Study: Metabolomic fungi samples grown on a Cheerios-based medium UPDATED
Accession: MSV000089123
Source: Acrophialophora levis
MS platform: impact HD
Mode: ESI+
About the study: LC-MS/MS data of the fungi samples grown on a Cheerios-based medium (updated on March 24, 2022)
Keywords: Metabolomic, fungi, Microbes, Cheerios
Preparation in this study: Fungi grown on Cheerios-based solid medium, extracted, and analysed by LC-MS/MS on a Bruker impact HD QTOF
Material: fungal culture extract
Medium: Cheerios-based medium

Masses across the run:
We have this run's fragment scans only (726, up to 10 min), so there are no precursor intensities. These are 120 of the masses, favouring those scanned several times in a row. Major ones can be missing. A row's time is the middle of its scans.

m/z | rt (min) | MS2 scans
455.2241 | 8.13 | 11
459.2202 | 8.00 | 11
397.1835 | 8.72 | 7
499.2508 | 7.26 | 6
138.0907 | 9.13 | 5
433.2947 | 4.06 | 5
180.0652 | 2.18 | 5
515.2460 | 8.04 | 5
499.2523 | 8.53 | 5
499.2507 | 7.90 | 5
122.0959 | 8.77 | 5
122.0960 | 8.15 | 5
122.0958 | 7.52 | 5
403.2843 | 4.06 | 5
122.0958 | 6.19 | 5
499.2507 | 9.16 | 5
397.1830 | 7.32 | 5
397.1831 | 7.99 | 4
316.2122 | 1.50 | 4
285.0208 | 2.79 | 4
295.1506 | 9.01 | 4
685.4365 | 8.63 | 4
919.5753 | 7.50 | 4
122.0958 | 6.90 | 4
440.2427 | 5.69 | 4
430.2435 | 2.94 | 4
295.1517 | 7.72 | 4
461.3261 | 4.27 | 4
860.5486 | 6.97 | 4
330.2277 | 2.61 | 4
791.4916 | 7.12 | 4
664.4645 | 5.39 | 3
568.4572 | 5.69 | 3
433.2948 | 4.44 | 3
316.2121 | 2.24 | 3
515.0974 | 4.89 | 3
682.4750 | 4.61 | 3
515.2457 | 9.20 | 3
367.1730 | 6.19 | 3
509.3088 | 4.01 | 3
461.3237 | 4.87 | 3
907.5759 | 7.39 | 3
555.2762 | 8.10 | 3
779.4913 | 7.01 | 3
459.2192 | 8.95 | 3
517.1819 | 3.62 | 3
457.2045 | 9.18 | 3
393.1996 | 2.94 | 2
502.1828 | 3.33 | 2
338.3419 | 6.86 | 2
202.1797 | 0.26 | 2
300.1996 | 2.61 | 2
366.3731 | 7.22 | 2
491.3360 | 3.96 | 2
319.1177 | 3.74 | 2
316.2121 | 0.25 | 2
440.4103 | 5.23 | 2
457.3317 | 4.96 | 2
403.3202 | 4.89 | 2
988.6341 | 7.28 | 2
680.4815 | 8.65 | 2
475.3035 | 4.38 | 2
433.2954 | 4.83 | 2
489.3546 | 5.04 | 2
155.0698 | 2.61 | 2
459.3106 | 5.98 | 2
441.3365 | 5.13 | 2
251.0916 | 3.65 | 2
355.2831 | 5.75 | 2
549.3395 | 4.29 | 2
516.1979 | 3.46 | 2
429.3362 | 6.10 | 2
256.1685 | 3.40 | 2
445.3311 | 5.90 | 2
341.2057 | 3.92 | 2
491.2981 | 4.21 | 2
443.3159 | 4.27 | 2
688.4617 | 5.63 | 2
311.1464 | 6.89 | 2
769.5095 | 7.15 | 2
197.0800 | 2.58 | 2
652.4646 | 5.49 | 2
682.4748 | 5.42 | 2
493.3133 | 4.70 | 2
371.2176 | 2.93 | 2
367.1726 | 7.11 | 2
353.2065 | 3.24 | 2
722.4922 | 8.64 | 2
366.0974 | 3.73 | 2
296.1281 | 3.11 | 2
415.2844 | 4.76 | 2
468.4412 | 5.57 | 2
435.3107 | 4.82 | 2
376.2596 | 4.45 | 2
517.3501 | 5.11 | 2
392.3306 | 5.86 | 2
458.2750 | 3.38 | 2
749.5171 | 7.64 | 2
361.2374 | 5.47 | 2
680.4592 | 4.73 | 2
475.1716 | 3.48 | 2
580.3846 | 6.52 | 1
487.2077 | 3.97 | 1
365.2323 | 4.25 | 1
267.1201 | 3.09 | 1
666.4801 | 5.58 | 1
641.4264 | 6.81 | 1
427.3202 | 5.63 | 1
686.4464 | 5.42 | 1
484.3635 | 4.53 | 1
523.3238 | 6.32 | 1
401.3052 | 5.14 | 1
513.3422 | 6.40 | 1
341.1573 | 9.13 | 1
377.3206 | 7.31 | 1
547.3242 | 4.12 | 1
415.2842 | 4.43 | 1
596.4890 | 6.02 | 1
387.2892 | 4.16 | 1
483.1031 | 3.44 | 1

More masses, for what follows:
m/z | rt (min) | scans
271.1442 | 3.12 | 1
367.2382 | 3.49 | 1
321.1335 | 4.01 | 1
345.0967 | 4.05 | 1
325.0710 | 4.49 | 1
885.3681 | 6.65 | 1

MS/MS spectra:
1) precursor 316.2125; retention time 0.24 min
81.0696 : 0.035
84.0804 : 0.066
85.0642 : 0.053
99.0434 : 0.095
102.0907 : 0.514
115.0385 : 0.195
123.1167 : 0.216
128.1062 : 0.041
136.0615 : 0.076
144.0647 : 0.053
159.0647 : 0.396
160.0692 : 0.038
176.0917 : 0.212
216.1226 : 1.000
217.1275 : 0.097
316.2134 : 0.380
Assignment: Tentatively COC(=O)CCC(=O)OCCN1C(C)(C)CC(O)CC1(C)C or a related isomer (C16H29NO5, [M+H]+). (p = 0.52).
Chance of each structure for C16H29NO5 [M+H]+: COC(=O)CCC(=O)OCCN1C(C)(C)CC(O)CC1(C)C: 0.38; C=C(CC(=O)OC)OOCCN1C(C)(C)CC(O)CC1(C)C: 0.06; COC(=O)CCC(=O)OCCN1C(C)(C)CCC(O)C1(C)C: 0.03; none of these: 0.53
Peaks: 316.2134 = C16H30NO5+ (precursor); 216.1226 = C10H18NO4+; 176.0917 = C7H14NO4+; 159.0647 = C7H11O4+; 144.0647 = C6H10NO3+; 128.1062 = C7H14NO+; 123.1167 = C9H15+; 115.0385 = C5H7O3+; 102.0907 = C5H12NO+; 99.0434 = C5H7O2+; 85.0642 = C5H9O+; 84.0804 = C5H10N+

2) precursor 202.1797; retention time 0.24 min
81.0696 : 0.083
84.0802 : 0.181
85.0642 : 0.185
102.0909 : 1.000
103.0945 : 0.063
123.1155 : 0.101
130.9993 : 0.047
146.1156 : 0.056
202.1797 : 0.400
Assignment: C11H23NO2, seen as [M+H]+. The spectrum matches 4-Hydroxy-1-(2-hydroxyethyl)-2,2,6,6-tetramethylpiperidine, CC1(C)CC(O)CC(C)(C)N1CCO (MSI level 2).
Peaks: 202.1797 = C11H24NO2+ (precursor); 123.1155 = C9H15+; 102.0909 = C5H12NO+; 85.0642 = C5H9O+; 84.0802 = C5H10N+ tetrahydropyridinium (piperidine type); 81.0696 = C6H9+

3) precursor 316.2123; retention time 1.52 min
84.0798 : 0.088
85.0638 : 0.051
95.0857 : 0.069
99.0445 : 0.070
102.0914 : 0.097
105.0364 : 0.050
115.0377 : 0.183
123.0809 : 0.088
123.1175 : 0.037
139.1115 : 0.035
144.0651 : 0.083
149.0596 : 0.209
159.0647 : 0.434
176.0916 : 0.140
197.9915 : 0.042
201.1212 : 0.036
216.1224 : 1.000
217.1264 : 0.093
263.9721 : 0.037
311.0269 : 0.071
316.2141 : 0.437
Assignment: Ion C16H30NO5+, likely [M+H]+ of C16H29NO5; structure open. (p = 0.96).
Chance of each structure for C16H29NO5 [M+H]+: COC(=O)CCC(=O)OCCN1C(C)(C)CC(O)CC1(C)C: 0.62; C=C(CC(=O)OC)OOCCN1C(C)(C)CC(O)CC1(C)C: 0.06; COC(=O)CCC(=O)OCCN1C(C)(C)CCC(O)C1(C)C: 0.03; none of these: 0.29
Peaks: 316.2141 = C16H30NO5+ (precursor); 216.1224 = C10H18NO4+; 176.0916 = C7H14NO4+; 159.0647 = C7H11O4+; 149.0596 = C9H9O2+; 144.0651 = C6H10NO3+; 115.0377 = C5H7O3+; 102.0914 = C5H12NO+; 99.0445 = C5H7O2+; 95.0857 = C7H11+; 85.0638 = C5H9O+; 84.0798 = C5H10N+

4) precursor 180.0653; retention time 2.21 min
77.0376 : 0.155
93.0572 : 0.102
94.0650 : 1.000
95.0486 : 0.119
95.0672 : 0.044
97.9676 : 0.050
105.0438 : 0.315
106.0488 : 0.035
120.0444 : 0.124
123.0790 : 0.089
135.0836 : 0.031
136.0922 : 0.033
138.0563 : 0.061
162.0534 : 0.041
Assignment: Likely 4-Acetamidobenzoic acid, CC(=O)Nc1ccc(C(=O)O)cc1 (C9H9NO3, [M+H]+). (p = 0.82).
Chance of each structure for C9H9NO3 [M+H]+: 4-Acetamidobenzoic acid, CC(=O)Nc1ccc(C(=O)O)cc1: 0.82; none of these: 0.18
Peaks: 162.0534 = C9H8NO2+ loss of H2O; 120.0444 = C7H6NO+ loss of C2H4O2; 95.0486 = C6H7O+ loss of C3H3NO2; 94.0650 = C6H8N+ loss of C3H2O3; 93.0572 = C6H7N+•; 77.0376 = C6H5+ phenyl

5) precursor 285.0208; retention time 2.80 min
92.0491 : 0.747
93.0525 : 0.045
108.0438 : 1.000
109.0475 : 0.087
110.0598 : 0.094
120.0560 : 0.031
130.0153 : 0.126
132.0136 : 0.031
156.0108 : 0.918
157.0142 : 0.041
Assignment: Level 2: Sulfachloropyridazine | C10H9ClN4O2S | [M+H]+ | Nc1ccc(S(=O)(=O)Nc2ccc(Cl)nn2)cc1.
Peaks: 156.0108 = C6H6NO2S+; 130.0153 = C4H5ClN3+; 120.0560 = C6H6N3+; 110.0598 = C6H8NO+; 108.0438 = C6H6NO+; 92.0491 = C6H6N+

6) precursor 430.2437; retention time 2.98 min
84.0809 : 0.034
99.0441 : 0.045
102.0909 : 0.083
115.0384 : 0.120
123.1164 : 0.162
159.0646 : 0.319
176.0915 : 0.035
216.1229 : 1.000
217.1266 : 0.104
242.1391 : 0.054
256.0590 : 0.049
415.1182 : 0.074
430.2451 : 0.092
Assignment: Likely COC(=O)CCC(=O)OCCN1C(C)(C)CC(OC(=O)CCC(=O)OC)CC1(C)C (C21H35NO8, [M+H]+). (p = 0.78). Likely class: Carboxylic acids and derivatives.
Chance of each structure for C21H35NO8 [M+H]+: COC(=O)CCC(=O)OCCN1C(C)(C)CC(OC(=O)CCC(=O)OC)CC1(C)C: 0.78; none of these: 0.22
Peaks: 430.2451 = C21H36NO8+ (precursor); 216.1229 = C10H18NO4+; 159.0646 = C7H11O4+; 123.1164 = C9H15+; 115.0384 = C5H7O3+; 102.0909 = C5H12NO+; 99.0441 = C5H7O2+

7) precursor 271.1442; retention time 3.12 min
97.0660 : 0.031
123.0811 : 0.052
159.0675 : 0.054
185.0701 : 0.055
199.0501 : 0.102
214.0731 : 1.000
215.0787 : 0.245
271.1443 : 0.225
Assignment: Likely Quinolactacin A, CCC(C)C1N=C(O)c2c1n(C)c1ccccc1c2=O (C16H18N2O2, [M+H]+). (p = 0.85).
Chance of each structure for C16H18N2O2 [M+H]+: Quinolactacin A, CCC(C)C1N=C(O)c2c1n(C)c1ccccc1c2=O: 0.85; Quinolactacin E, CC(C)CC1NC(=O)c2c1n(C)c1ccccc1c2=O: 0.03; none of these: 0.12
Peaks: 271.1443 = C16H19N2O2+ (precursor); 214.0731 = C12H10N2O2+•; 199.0501 = C11H7N2O2+ loss of C5H12; 185.0701 = C11H9N2O+ loss of C5H10O

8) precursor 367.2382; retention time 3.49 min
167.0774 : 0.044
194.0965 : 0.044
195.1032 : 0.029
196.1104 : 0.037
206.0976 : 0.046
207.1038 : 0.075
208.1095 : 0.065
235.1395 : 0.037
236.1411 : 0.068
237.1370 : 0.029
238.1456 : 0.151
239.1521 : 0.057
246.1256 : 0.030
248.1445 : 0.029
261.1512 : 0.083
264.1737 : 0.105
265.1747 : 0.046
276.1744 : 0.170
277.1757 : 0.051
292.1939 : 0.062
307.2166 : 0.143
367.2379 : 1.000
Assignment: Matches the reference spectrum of Fumigaclavine C. Formula C23H30N2O2, ion [M+H]+, structure C=CC(C)(C)c1[nH]c2cccc3c2c1CC1C3C(OC(C)=O)C(C)CN1C.
Peaks: 367.2379 = C23H31N2O2+ (precursor); 307.2166 = C21H27N2+ loss of C2H4O2; 276.1744 = C20H22N+ loss of C3H9NO2; 264.1737 = C19H22N+; 261.1512 = C19H19N+•; 238.1456 = C16H18N2+•; 237.1370 = C16H17N2+; 207.1038 = C15H13N+•; 196.1104 = C14H14N+; 195.1032 = C14H13N+•; 194.0965 = C14H12N+

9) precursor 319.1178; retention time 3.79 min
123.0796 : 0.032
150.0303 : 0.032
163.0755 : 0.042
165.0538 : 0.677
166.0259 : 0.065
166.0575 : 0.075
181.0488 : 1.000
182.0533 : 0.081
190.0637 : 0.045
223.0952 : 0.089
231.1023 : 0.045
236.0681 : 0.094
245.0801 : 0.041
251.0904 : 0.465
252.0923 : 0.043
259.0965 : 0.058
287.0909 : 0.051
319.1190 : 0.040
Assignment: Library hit: Dechlorogriseofulvin; C17H18O6; [M+H]+; COC1=CC(=O)CC(C)C12Oc1cc(OC)cc(OC)c1C2=O.
Peaks: 319.1190 = C17H19O6+ (precursor); 287.0909 = C16H15O5+ loss of CH4O; 259.0965 = C15H15O4+ loss of C2H4O2; 251.0904 = C13H15O5+ loss of C4H4O; 245.0801 = C14H13O4+ loss of C3H6O2; 223.0952 = C12H15O4+ loss of C5H4O2; 181.0488 = C9H9O4+; 165.0538 = C9H9O3+; 163.0755 = C10H11O2+

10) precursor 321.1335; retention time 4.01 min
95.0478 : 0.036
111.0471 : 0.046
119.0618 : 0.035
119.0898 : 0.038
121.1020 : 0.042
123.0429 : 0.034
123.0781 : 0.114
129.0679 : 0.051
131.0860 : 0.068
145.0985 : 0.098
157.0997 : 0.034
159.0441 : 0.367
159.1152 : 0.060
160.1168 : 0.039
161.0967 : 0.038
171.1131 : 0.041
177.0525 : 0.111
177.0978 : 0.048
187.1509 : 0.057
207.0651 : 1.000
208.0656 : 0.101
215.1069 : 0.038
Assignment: Tentatively mycophenolic acid, COc1c(C)c2c(c(O)c1CC=C(C)CCC(=O)O)C(=O)OC2 or a related isomer (C17H20O6, [M+H]+). (p = 0.69). Likely class: Isocoumarans.
Chance of each structure for C17H20O6 [M+H]+: mycophenolic acid, COc1c(C)c2c(c(O)c1CC=C(C)CCC(=O)O)C(=O)OC2: 0.26; COc1c(C)c2c(c(O)c1CC=CCCCC(=O)O)C(=O)OC2: 0.19; COc1c(C)c2c(c(O)c1CCC1(C)CCC(=O)O1)C(=O)OC2: 0.11; COc1c(C)c2c(c(O)c1CCC(C)=CCC(=O)O)C(=O)OC2: 0.08; COc1c(C)c2c(c(O)c1CCC=CCCC(=O)O)C(=O)OC2: 0.06; none of these: 0.30
Peaks: 207.0651 = C11H11O4+; 159.0441 = C10H7O2+; 131.0860 = C10H11+

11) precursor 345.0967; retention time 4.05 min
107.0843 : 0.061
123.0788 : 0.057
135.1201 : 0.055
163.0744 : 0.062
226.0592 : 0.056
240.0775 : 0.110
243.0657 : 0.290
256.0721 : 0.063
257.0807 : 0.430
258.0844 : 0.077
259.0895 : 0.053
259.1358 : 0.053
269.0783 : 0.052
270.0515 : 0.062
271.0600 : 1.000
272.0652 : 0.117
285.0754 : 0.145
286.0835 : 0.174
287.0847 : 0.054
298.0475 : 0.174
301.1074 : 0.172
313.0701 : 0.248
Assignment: [M+H]+ of C18H16O7. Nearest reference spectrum Trypacidin, COC(=O)C1=CC(=O)C=C(OC)C12Oc1cc(C)cc(OC)c1C2=O; the fit is partial, so an isomer is as likely.
Peaks: 313.0701 = C17H13O6+ loss of CH4O; 298.0475 = C16H10O6+•; 286.0835 = C16H14O5+•; 285.0754 = C16H13O5+ loss of C2H4O2; 271.0600 = C15H11O5+ loss of C3H6O2; 257.0807 = C15H13O4+ loss of C3H4O3; 240.0775 = C15H12O3+•

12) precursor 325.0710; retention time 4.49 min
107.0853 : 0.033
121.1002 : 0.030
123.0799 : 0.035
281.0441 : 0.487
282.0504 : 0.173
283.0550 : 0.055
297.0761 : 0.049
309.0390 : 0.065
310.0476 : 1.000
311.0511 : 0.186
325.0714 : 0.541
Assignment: C18H12O6, seen as [M+H]+. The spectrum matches Sterigmatocystin, COc1cc2c(c3oc4cccc(O)c4c(=O)c13)C1C=COC1O2 (MSI level 2).
Peaks: 325.0714 = C18H13O6+ (precursor); 309.0390 = C17H9O6+ loss of CH4; 281.0441 = C16H9O5+ loss of C2H4O

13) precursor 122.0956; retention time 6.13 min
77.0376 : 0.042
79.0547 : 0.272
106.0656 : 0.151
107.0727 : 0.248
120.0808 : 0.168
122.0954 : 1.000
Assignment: Ion C8H12N+, likely [M+H]+ of C8H11N; structure open. (p = 0.98). Likely class: Pyridines and derivatives.
Chance of each structure for C8H11N [M+H]+: 2,4,6-Trimethylpyridine, Cc1cc(C)nc(C)c1: 0.38; 2,3,6-trimethylpyridine, Cc1ccc(C)c(C)n1: 0.04; none of these: 0.58
Peaks: 122.0954 = C8H12N+ (precursor); 107.0727 = C7H9N+•; 106.0656 = C7H8N+ loss of CH4; 79.0547 = C6H7+ loss of C2H5N; 77.0376 = C6H5+ loss of C2H7N

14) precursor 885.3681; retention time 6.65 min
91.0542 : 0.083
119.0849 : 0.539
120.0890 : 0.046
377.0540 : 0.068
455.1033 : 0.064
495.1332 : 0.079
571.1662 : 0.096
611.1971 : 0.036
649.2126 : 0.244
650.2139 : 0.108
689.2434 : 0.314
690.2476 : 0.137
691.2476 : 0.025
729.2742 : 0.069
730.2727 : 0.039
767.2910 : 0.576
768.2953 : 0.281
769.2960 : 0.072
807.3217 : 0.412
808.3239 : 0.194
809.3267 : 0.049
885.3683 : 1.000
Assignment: Tentatively CC(C)(c1ccccc1)c1ccc(OP2(=O)OCC3(CO2)COP(=O)(Oc2ccc(C(C)(C)c4ccccc4)cc2C(C)(C)c2ccccc2)OC3)c(C(C)(C)c2ccccc2)c1 (C53H58O8P2, [M+H]+). (p = 0.55).
Chance of each structure for C53H58O8P2 [M+H]+: CC(C)(c1ccccc1)c1ccc(OP2(=O)OCC3(CO2)COP(=O)(Oc2ccc(C(C)(C)c4ccccc4)cc2C(C)(C)c2ccccc2)OC3)c(C(C)(C)c2ccccc2)c1: 0.55; none of these: 0.45
Peaks: 885.3683 = C53H59O8P2+ (precursor); 807.3217 = C47H53O8P2+ loss of C6H6; 767.2910 = C51H44O5P+; 729.2742 = C41H47O8P2+; 649.2126 = C42H34O5P+; 611.1971 = C39H32O5P+; 571.1662 = C36H28O5P+; 377.0540 = C14H19O8P2+; 119.0849 = C9H11+; 91.0542 = C7H7+

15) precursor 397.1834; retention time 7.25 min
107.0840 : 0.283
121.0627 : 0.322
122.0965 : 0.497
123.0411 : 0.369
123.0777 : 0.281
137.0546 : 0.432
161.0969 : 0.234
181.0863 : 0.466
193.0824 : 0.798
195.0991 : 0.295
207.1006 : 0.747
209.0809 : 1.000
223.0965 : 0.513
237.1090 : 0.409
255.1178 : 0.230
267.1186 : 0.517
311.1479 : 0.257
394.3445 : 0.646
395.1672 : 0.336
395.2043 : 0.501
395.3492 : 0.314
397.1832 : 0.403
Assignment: Ion C18H30NaO8+, likely [M+Na]+ of C18H30O8; structure open. This scan alone may not settle the call. (p = 0.84).
Peaks: 397.1832 = C18H30NaO8+ (precursor); 311.1479 = C16H23O6+; 267.1186 = C12H20NaO5+; 237.1090 = C11H18NaO4+; 223.0965 = C12H15O4+; 209.0809 = C11H13O4+; 207.1006 = C12H15O3+; 195.0991 = C9H16NaO3+; 193.0824 = C9H14NaO3+; 121.0627 = C6H10NaO+

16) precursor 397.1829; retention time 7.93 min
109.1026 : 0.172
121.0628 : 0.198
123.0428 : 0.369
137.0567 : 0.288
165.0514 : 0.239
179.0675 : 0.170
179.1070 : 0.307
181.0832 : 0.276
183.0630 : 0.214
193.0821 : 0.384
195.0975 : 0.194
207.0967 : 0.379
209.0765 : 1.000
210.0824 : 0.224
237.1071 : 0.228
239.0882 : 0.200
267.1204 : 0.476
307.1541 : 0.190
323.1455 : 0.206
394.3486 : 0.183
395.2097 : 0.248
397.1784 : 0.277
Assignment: Ion C18H30NaO8+, likely [M+Na]+ of C18H30O8; structure open. This scan alone may not settle the call. (p = 0.84).
Peaks: 397.1784 = C18H30NaO8+ (precursor); 323.1455 = C15H24NaO6+ loss of C3H6O2; 307.1541 = C17H23O5+; 267.1204 = C12H20NaO5+; 239.0882 = C10H16NaO5+; 195.0975 = C9H16NaO3+; 193.0821 = C9H14NaO3+; 183.0630 = C7H12NaO4+; 181.0832 = C8H14NaO3+; 179.1070 = C11H15O2+; 179.0675 = C8H12NaO3+; 165.0514 = C7H10NaO3+; 137.0567 = C6H10NaO2+; 121.0628 = C6H10NaO+

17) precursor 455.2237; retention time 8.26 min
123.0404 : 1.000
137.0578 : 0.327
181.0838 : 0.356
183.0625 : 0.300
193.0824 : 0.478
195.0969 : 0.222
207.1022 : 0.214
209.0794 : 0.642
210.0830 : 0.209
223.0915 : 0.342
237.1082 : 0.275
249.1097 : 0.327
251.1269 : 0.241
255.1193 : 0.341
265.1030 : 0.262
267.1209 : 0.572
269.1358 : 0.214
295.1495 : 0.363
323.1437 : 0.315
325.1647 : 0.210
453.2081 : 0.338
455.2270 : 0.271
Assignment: Ion C21H36NaO9+, likely [M+Na]+ of C21H36O9; structure open. (p = 0.88).
Peaks: 455.2270 = C21H36NaO9+ (precursor); 325.1647 = C17H25O6+; 295.1495 = C14H24NaO5+; 269.1358 = C12H22NaO5+; 267.1209 = C14H19O5+; 265.1030 = C12H18NaO5+; 255.1193 = C11H20NaO5+; 251.1269 = C14H19O4+; 249.1097 = C12H18NaO4+; 237.1082 = C11H18NaO4+; 209.0794 = C11H13O4+; 193.0824 = C9H14NaO3+; 183.0625 = C7H12NaO4+; 181.0838 = C8H14NaO3+; 137.0578 = C6H10NaO2+

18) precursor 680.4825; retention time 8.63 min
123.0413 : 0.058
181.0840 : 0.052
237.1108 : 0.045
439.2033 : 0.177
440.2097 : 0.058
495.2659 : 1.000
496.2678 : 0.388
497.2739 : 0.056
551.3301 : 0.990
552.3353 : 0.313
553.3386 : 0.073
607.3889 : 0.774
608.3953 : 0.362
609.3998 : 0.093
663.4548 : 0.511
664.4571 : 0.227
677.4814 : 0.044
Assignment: Likely Tris(2,4-di-tert-butylphenyl)phosphate, CC(C)(C)c1ccc(OP(=O)(Oc2ccc(C(C)(C)C)cc2C(C)(C)C)Oc2ccc(C(C)(C)C)cc2C(C)(C)C)c(C(C)(C)C)c1 (C42H63O4P, [M+NH4]+). (p = 0.80).
Chance of each structure for C42H63O4P [M+NH4]+: Tris(2,4-di-tert-butylphenyl)phosphate, CC(C)(C)c1ccc(OP(=O)(Oc2ccc(C(C)(C)C)cc2C(C)(C)C)Oc2ccc(C(C)(C)C)cc2C(C)(C)C)c(C(C)(C)C)c1: 0.80; none of these: 0.20
Peaks: 607.3889 = C38H56O4P+ loss of C4H11N; 495.2659 = C30H40O4P+; 439.2033 = C26H32O4P+

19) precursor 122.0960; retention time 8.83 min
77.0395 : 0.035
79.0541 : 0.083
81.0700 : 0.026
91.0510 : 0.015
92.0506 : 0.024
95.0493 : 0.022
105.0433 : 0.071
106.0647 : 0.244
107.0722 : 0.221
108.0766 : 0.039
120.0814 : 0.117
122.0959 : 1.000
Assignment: Ion C8H12N+, likely [M+H]+ of C8H11N; structure open. (p = 1.00). Likely class: Pyridines and derivatives.
Chance of each structure for C8H11N [M+H]+: 2,4,6-Trimethylpyridine, Cc1cc(C)nc(C)c1: 0.38; 2,3,6-trimethylpyridine, Cc1ccc(C)c(C)n1: 0.04; none of these: 0.58
Peaks: 122.0959 = C8H12N+ (precursor); 107.0722 = C7H9N+•; 106.0647 = C7H8N+ loss of CH4; 81.0700 = C6H9+ loss of C2H3N; 79.0541 = C6H7+ loss of C2H5N

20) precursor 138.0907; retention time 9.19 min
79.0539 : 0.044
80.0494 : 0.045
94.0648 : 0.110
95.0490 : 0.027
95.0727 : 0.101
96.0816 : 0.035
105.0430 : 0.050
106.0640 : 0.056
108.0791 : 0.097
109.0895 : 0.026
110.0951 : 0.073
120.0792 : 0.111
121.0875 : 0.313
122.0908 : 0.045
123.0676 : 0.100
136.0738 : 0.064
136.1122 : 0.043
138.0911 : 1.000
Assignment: Ion C8H12NO+, likely [M+H]+ of C8H11NO; structure open. (p = 0.92).
Peaks: 138.0911 = C8H12NO+ (precursor); 121.0875 = C8H11N+•; 110.0951 = C7H12N+ loss of CO; 106.0640 = C7H8N+ loss of CH4O; 95.0490 = C6H7O+ loss of C2H5N; 94.0648 = C6H8N+ loss of C2H4O; 80.0494 = C5H6N+ loss of C3H6O; 79.0539 = C6H7+ loss of C2H5NO

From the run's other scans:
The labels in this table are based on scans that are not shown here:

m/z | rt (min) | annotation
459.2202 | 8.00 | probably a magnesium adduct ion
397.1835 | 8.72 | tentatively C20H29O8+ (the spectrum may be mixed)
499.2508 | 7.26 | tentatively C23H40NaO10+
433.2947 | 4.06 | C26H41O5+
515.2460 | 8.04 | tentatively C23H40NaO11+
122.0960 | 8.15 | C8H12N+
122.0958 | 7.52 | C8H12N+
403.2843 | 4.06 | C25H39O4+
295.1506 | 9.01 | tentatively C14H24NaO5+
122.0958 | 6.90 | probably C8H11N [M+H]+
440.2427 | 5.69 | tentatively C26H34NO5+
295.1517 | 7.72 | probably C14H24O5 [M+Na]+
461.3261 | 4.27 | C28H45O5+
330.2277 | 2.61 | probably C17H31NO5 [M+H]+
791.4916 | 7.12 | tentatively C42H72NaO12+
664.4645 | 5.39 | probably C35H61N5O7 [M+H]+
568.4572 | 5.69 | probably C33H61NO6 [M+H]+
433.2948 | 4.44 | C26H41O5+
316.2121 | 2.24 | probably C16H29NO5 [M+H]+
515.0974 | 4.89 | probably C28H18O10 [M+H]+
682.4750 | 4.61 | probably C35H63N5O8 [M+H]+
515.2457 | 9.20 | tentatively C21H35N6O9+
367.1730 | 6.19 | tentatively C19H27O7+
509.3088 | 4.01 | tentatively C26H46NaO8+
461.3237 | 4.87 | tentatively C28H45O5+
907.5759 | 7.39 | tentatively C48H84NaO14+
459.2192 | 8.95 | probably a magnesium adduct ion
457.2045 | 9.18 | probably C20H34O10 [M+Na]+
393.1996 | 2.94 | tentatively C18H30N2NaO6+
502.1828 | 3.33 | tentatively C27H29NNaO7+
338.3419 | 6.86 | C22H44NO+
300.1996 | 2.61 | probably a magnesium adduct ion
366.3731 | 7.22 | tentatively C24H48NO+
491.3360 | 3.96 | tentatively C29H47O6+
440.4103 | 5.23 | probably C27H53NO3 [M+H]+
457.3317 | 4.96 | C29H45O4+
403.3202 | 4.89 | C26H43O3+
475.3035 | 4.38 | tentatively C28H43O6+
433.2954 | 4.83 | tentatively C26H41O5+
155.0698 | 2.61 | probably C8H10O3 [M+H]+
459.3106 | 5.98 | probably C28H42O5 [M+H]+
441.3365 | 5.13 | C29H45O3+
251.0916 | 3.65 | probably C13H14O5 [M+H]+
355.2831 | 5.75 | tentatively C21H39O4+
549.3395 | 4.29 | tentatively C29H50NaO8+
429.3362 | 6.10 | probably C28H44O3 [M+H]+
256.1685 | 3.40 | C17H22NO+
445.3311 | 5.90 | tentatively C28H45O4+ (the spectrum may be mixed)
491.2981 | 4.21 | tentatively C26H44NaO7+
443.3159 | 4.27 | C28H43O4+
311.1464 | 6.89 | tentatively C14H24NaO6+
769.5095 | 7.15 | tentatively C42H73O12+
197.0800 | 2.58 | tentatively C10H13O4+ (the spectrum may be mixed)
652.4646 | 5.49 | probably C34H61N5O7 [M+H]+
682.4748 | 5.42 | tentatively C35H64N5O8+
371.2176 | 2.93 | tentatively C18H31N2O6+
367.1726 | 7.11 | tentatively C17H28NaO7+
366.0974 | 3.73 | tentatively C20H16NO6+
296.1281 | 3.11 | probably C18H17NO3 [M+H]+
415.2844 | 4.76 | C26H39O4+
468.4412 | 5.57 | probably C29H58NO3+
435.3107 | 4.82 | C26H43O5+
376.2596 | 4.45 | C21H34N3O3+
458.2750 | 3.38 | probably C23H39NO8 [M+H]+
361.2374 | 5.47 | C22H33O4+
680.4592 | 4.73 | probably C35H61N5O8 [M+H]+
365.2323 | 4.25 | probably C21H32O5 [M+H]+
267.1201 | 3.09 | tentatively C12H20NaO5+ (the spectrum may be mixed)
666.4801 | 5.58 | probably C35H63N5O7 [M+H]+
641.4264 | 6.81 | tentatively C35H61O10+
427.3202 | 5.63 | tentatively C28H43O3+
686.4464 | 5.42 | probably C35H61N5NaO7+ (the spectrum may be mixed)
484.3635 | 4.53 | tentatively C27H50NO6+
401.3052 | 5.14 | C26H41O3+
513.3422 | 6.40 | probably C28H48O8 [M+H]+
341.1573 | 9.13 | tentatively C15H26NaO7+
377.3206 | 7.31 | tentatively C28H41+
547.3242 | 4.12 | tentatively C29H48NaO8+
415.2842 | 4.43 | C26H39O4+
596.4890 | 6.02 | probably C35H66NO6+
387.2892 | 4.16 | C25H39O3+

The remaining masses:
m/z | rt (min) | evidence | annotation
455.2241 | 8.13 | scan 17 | probably C21H36O9 [M+Na]+
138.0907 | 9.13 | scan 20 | probably C8H11NO [M+H]+
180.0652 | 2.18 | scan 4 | likely 4-Acetamidobenzoic acid, C9H9NO3 [M+H]+
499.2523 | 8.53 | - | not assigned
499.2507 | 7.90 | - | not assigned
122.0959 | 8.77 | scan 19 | probably C8H11N [M+H]+
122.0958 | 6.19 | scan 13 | probably C8H11N [M+H]+
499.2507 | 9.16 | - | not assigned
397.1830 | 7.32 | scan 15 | probably C18H30O8 [M+Na]+
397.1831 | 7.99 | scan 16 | probably C18H30O8 [M+Na]+
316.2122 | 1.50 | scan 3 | probably C16H29NO5 [M+H]+
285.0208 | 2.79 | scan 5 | putatively Sulfachloropyridazine, C10H9ClN4O2S [M+H]+, often an added standard
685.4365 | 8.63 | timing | probably [M+Na]+ of the molecule that gives 680.4815 (likely Tris(2,4-di-tert-butylphenyl)phosphate), usually a lab contaminant
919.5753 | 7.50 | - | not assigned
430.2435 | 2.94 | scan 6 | likely COC(=O)CCC(=O)OCCN1C(C)(C)CC(OC(=O)CCC(=O)OC)CC1(C)C, C21H35NO8 [M+H]+, usually a lab contaminant
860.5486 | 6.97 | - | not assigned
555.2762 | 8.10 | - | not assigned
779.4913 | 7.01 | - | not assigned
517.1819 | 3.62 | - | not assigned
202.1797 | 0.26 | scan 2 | putatively 4-Hydroxy-1-(2-hydroxyethyl)-2,2,6,6-tetramethylpiperidine, C11H23NO2 [M+H]+, usually a lab contaminant
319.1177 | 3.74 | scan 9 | putatively Dechlorogriseofulvin, C17H18O6 [M+H]+
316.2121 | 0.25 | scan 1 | tentatively COC(=O)CCC(=O)OCCN1C(C)(C)CC(O)CC1(C)C or an isomer, C16H29NO5 [M+H]+, usually a lab contaminant
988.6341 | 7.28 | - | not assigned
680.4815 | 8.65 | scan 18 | likely Tris(2,4-di-tert-butylphenyl)phosphate, C42H63O4P [M+NH4]+, usually a lab contaminant
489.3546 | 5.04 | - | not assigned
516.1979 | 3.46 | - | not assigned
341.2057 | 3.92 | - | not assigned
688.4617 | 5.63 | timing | probably [M+Na]+ of the molecule that gives 666.4801 (C35H63N5O7)
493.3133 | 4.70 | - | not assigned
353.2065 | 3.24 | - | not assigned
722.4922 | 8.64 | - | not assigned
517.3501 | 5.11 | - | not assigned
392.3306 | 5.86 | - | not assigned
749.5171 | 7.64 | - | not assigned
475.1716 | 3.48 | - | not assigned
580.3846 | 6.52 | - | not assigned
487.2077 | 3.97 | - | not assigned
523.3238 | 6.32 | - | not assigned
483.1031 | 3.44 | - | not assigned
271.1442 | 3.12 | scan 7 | likely Quinolactacin A, C16H18N2O2 [M+H]+
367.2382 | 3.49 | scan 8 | putatively Fumigaclavine C, C23H30N2O2 [M+H]+
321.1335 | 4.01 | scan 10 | tentatively mycophenolic acid or an isomer, C17H20O6 [M+H]+
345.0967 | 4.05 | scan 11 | tentatively Trypacidin or an isomer, C18H16O7 [M+H]+
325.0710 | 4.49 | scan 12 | putatively Sterigmatocystin, C18H12O6 [M+H]+
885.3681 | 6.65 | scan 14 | tentatively CC(C)(c1ccccc1)c1ccc(OP2(=O)OCC3(CO2)COP(=O)(Oc2ccc(C(C)(C)c4ccccc4)cc2C(C)(C)c2ccccc2)OC3)c(C(C)(C)c2ccccc2)c1, C53H58O8P2 [M+H]+, usually a lab contaminant

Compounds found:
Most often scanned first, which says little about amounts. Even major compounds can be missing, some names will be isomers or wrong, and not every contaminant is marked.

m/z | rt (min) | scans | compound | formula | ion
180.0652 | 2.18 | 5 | likely 4-Acetamidobenzoic acid | C9H9NO3 | [M+H]+
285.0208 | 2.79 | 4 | putatively Sulfachloropyridazine, often an added standard | C10H9ClN4O2S | [M+H]+
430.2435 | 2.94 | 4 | likely COC(=O)CCC(=O)OCCN1C(C)(C)CC(OC(=O)CCC(=O)OC)CC1(C)C, usually a lab contaminant | C21H35NO8 | [M+H]+
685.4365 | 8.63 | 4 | likely Tris(2,4-di-tert-butylphenyl)phosphate, usually a lab contaminant | C42H63O4P | probably [M+Na]+
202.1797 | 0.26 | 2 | putatively 4-Hydroxy-1-(2-hydroxyethyl)-2,2,6,6-tetramethylpiperidine, usually a lab contaminant | C11H23NO2 | [M+H]+
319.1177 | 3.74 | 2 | putatively Dechlorogriseofulvin | C17H18O6 | [M+H]+
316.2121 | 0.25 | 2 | tentatively COC(=O)CCC(=O)OCCN1C(C)(C)CC(O)CC1(C)C or an isomer, usually a lab contaminant | C16H29NO5 | [M+H]+
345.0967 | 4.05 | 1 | tentatively Trypacidin or an isomer | C18H16O7 | [M+H]+
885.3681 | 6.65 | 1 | tentatively CC(C)(c1ccccc1)c1ccc(OP2(=O)OCC3(CO2)COP(=O)(Oc2ccc(C(C)(C)c4ccccc4)cc2C(C)(C)c2ccccc2)OC3)c(C(C)(C)c2ccccc2)c1, usually a lab contaminant | C53H58O8P2 | [M+H]+
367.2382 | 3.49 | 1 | putatively Fumigaclavine C | C23H30N2O2 | [M+H]+
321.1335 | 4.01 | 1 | tentatively mycophenolic acid or an isomer | C17H20O6 | [M+H]+
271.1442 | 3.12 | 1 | likely Quinolactacin A | C16H18N2O2 | [M+H]+
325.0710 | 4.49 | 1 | putatively Sterigmatocystin | C18H12O6 | [M+H]+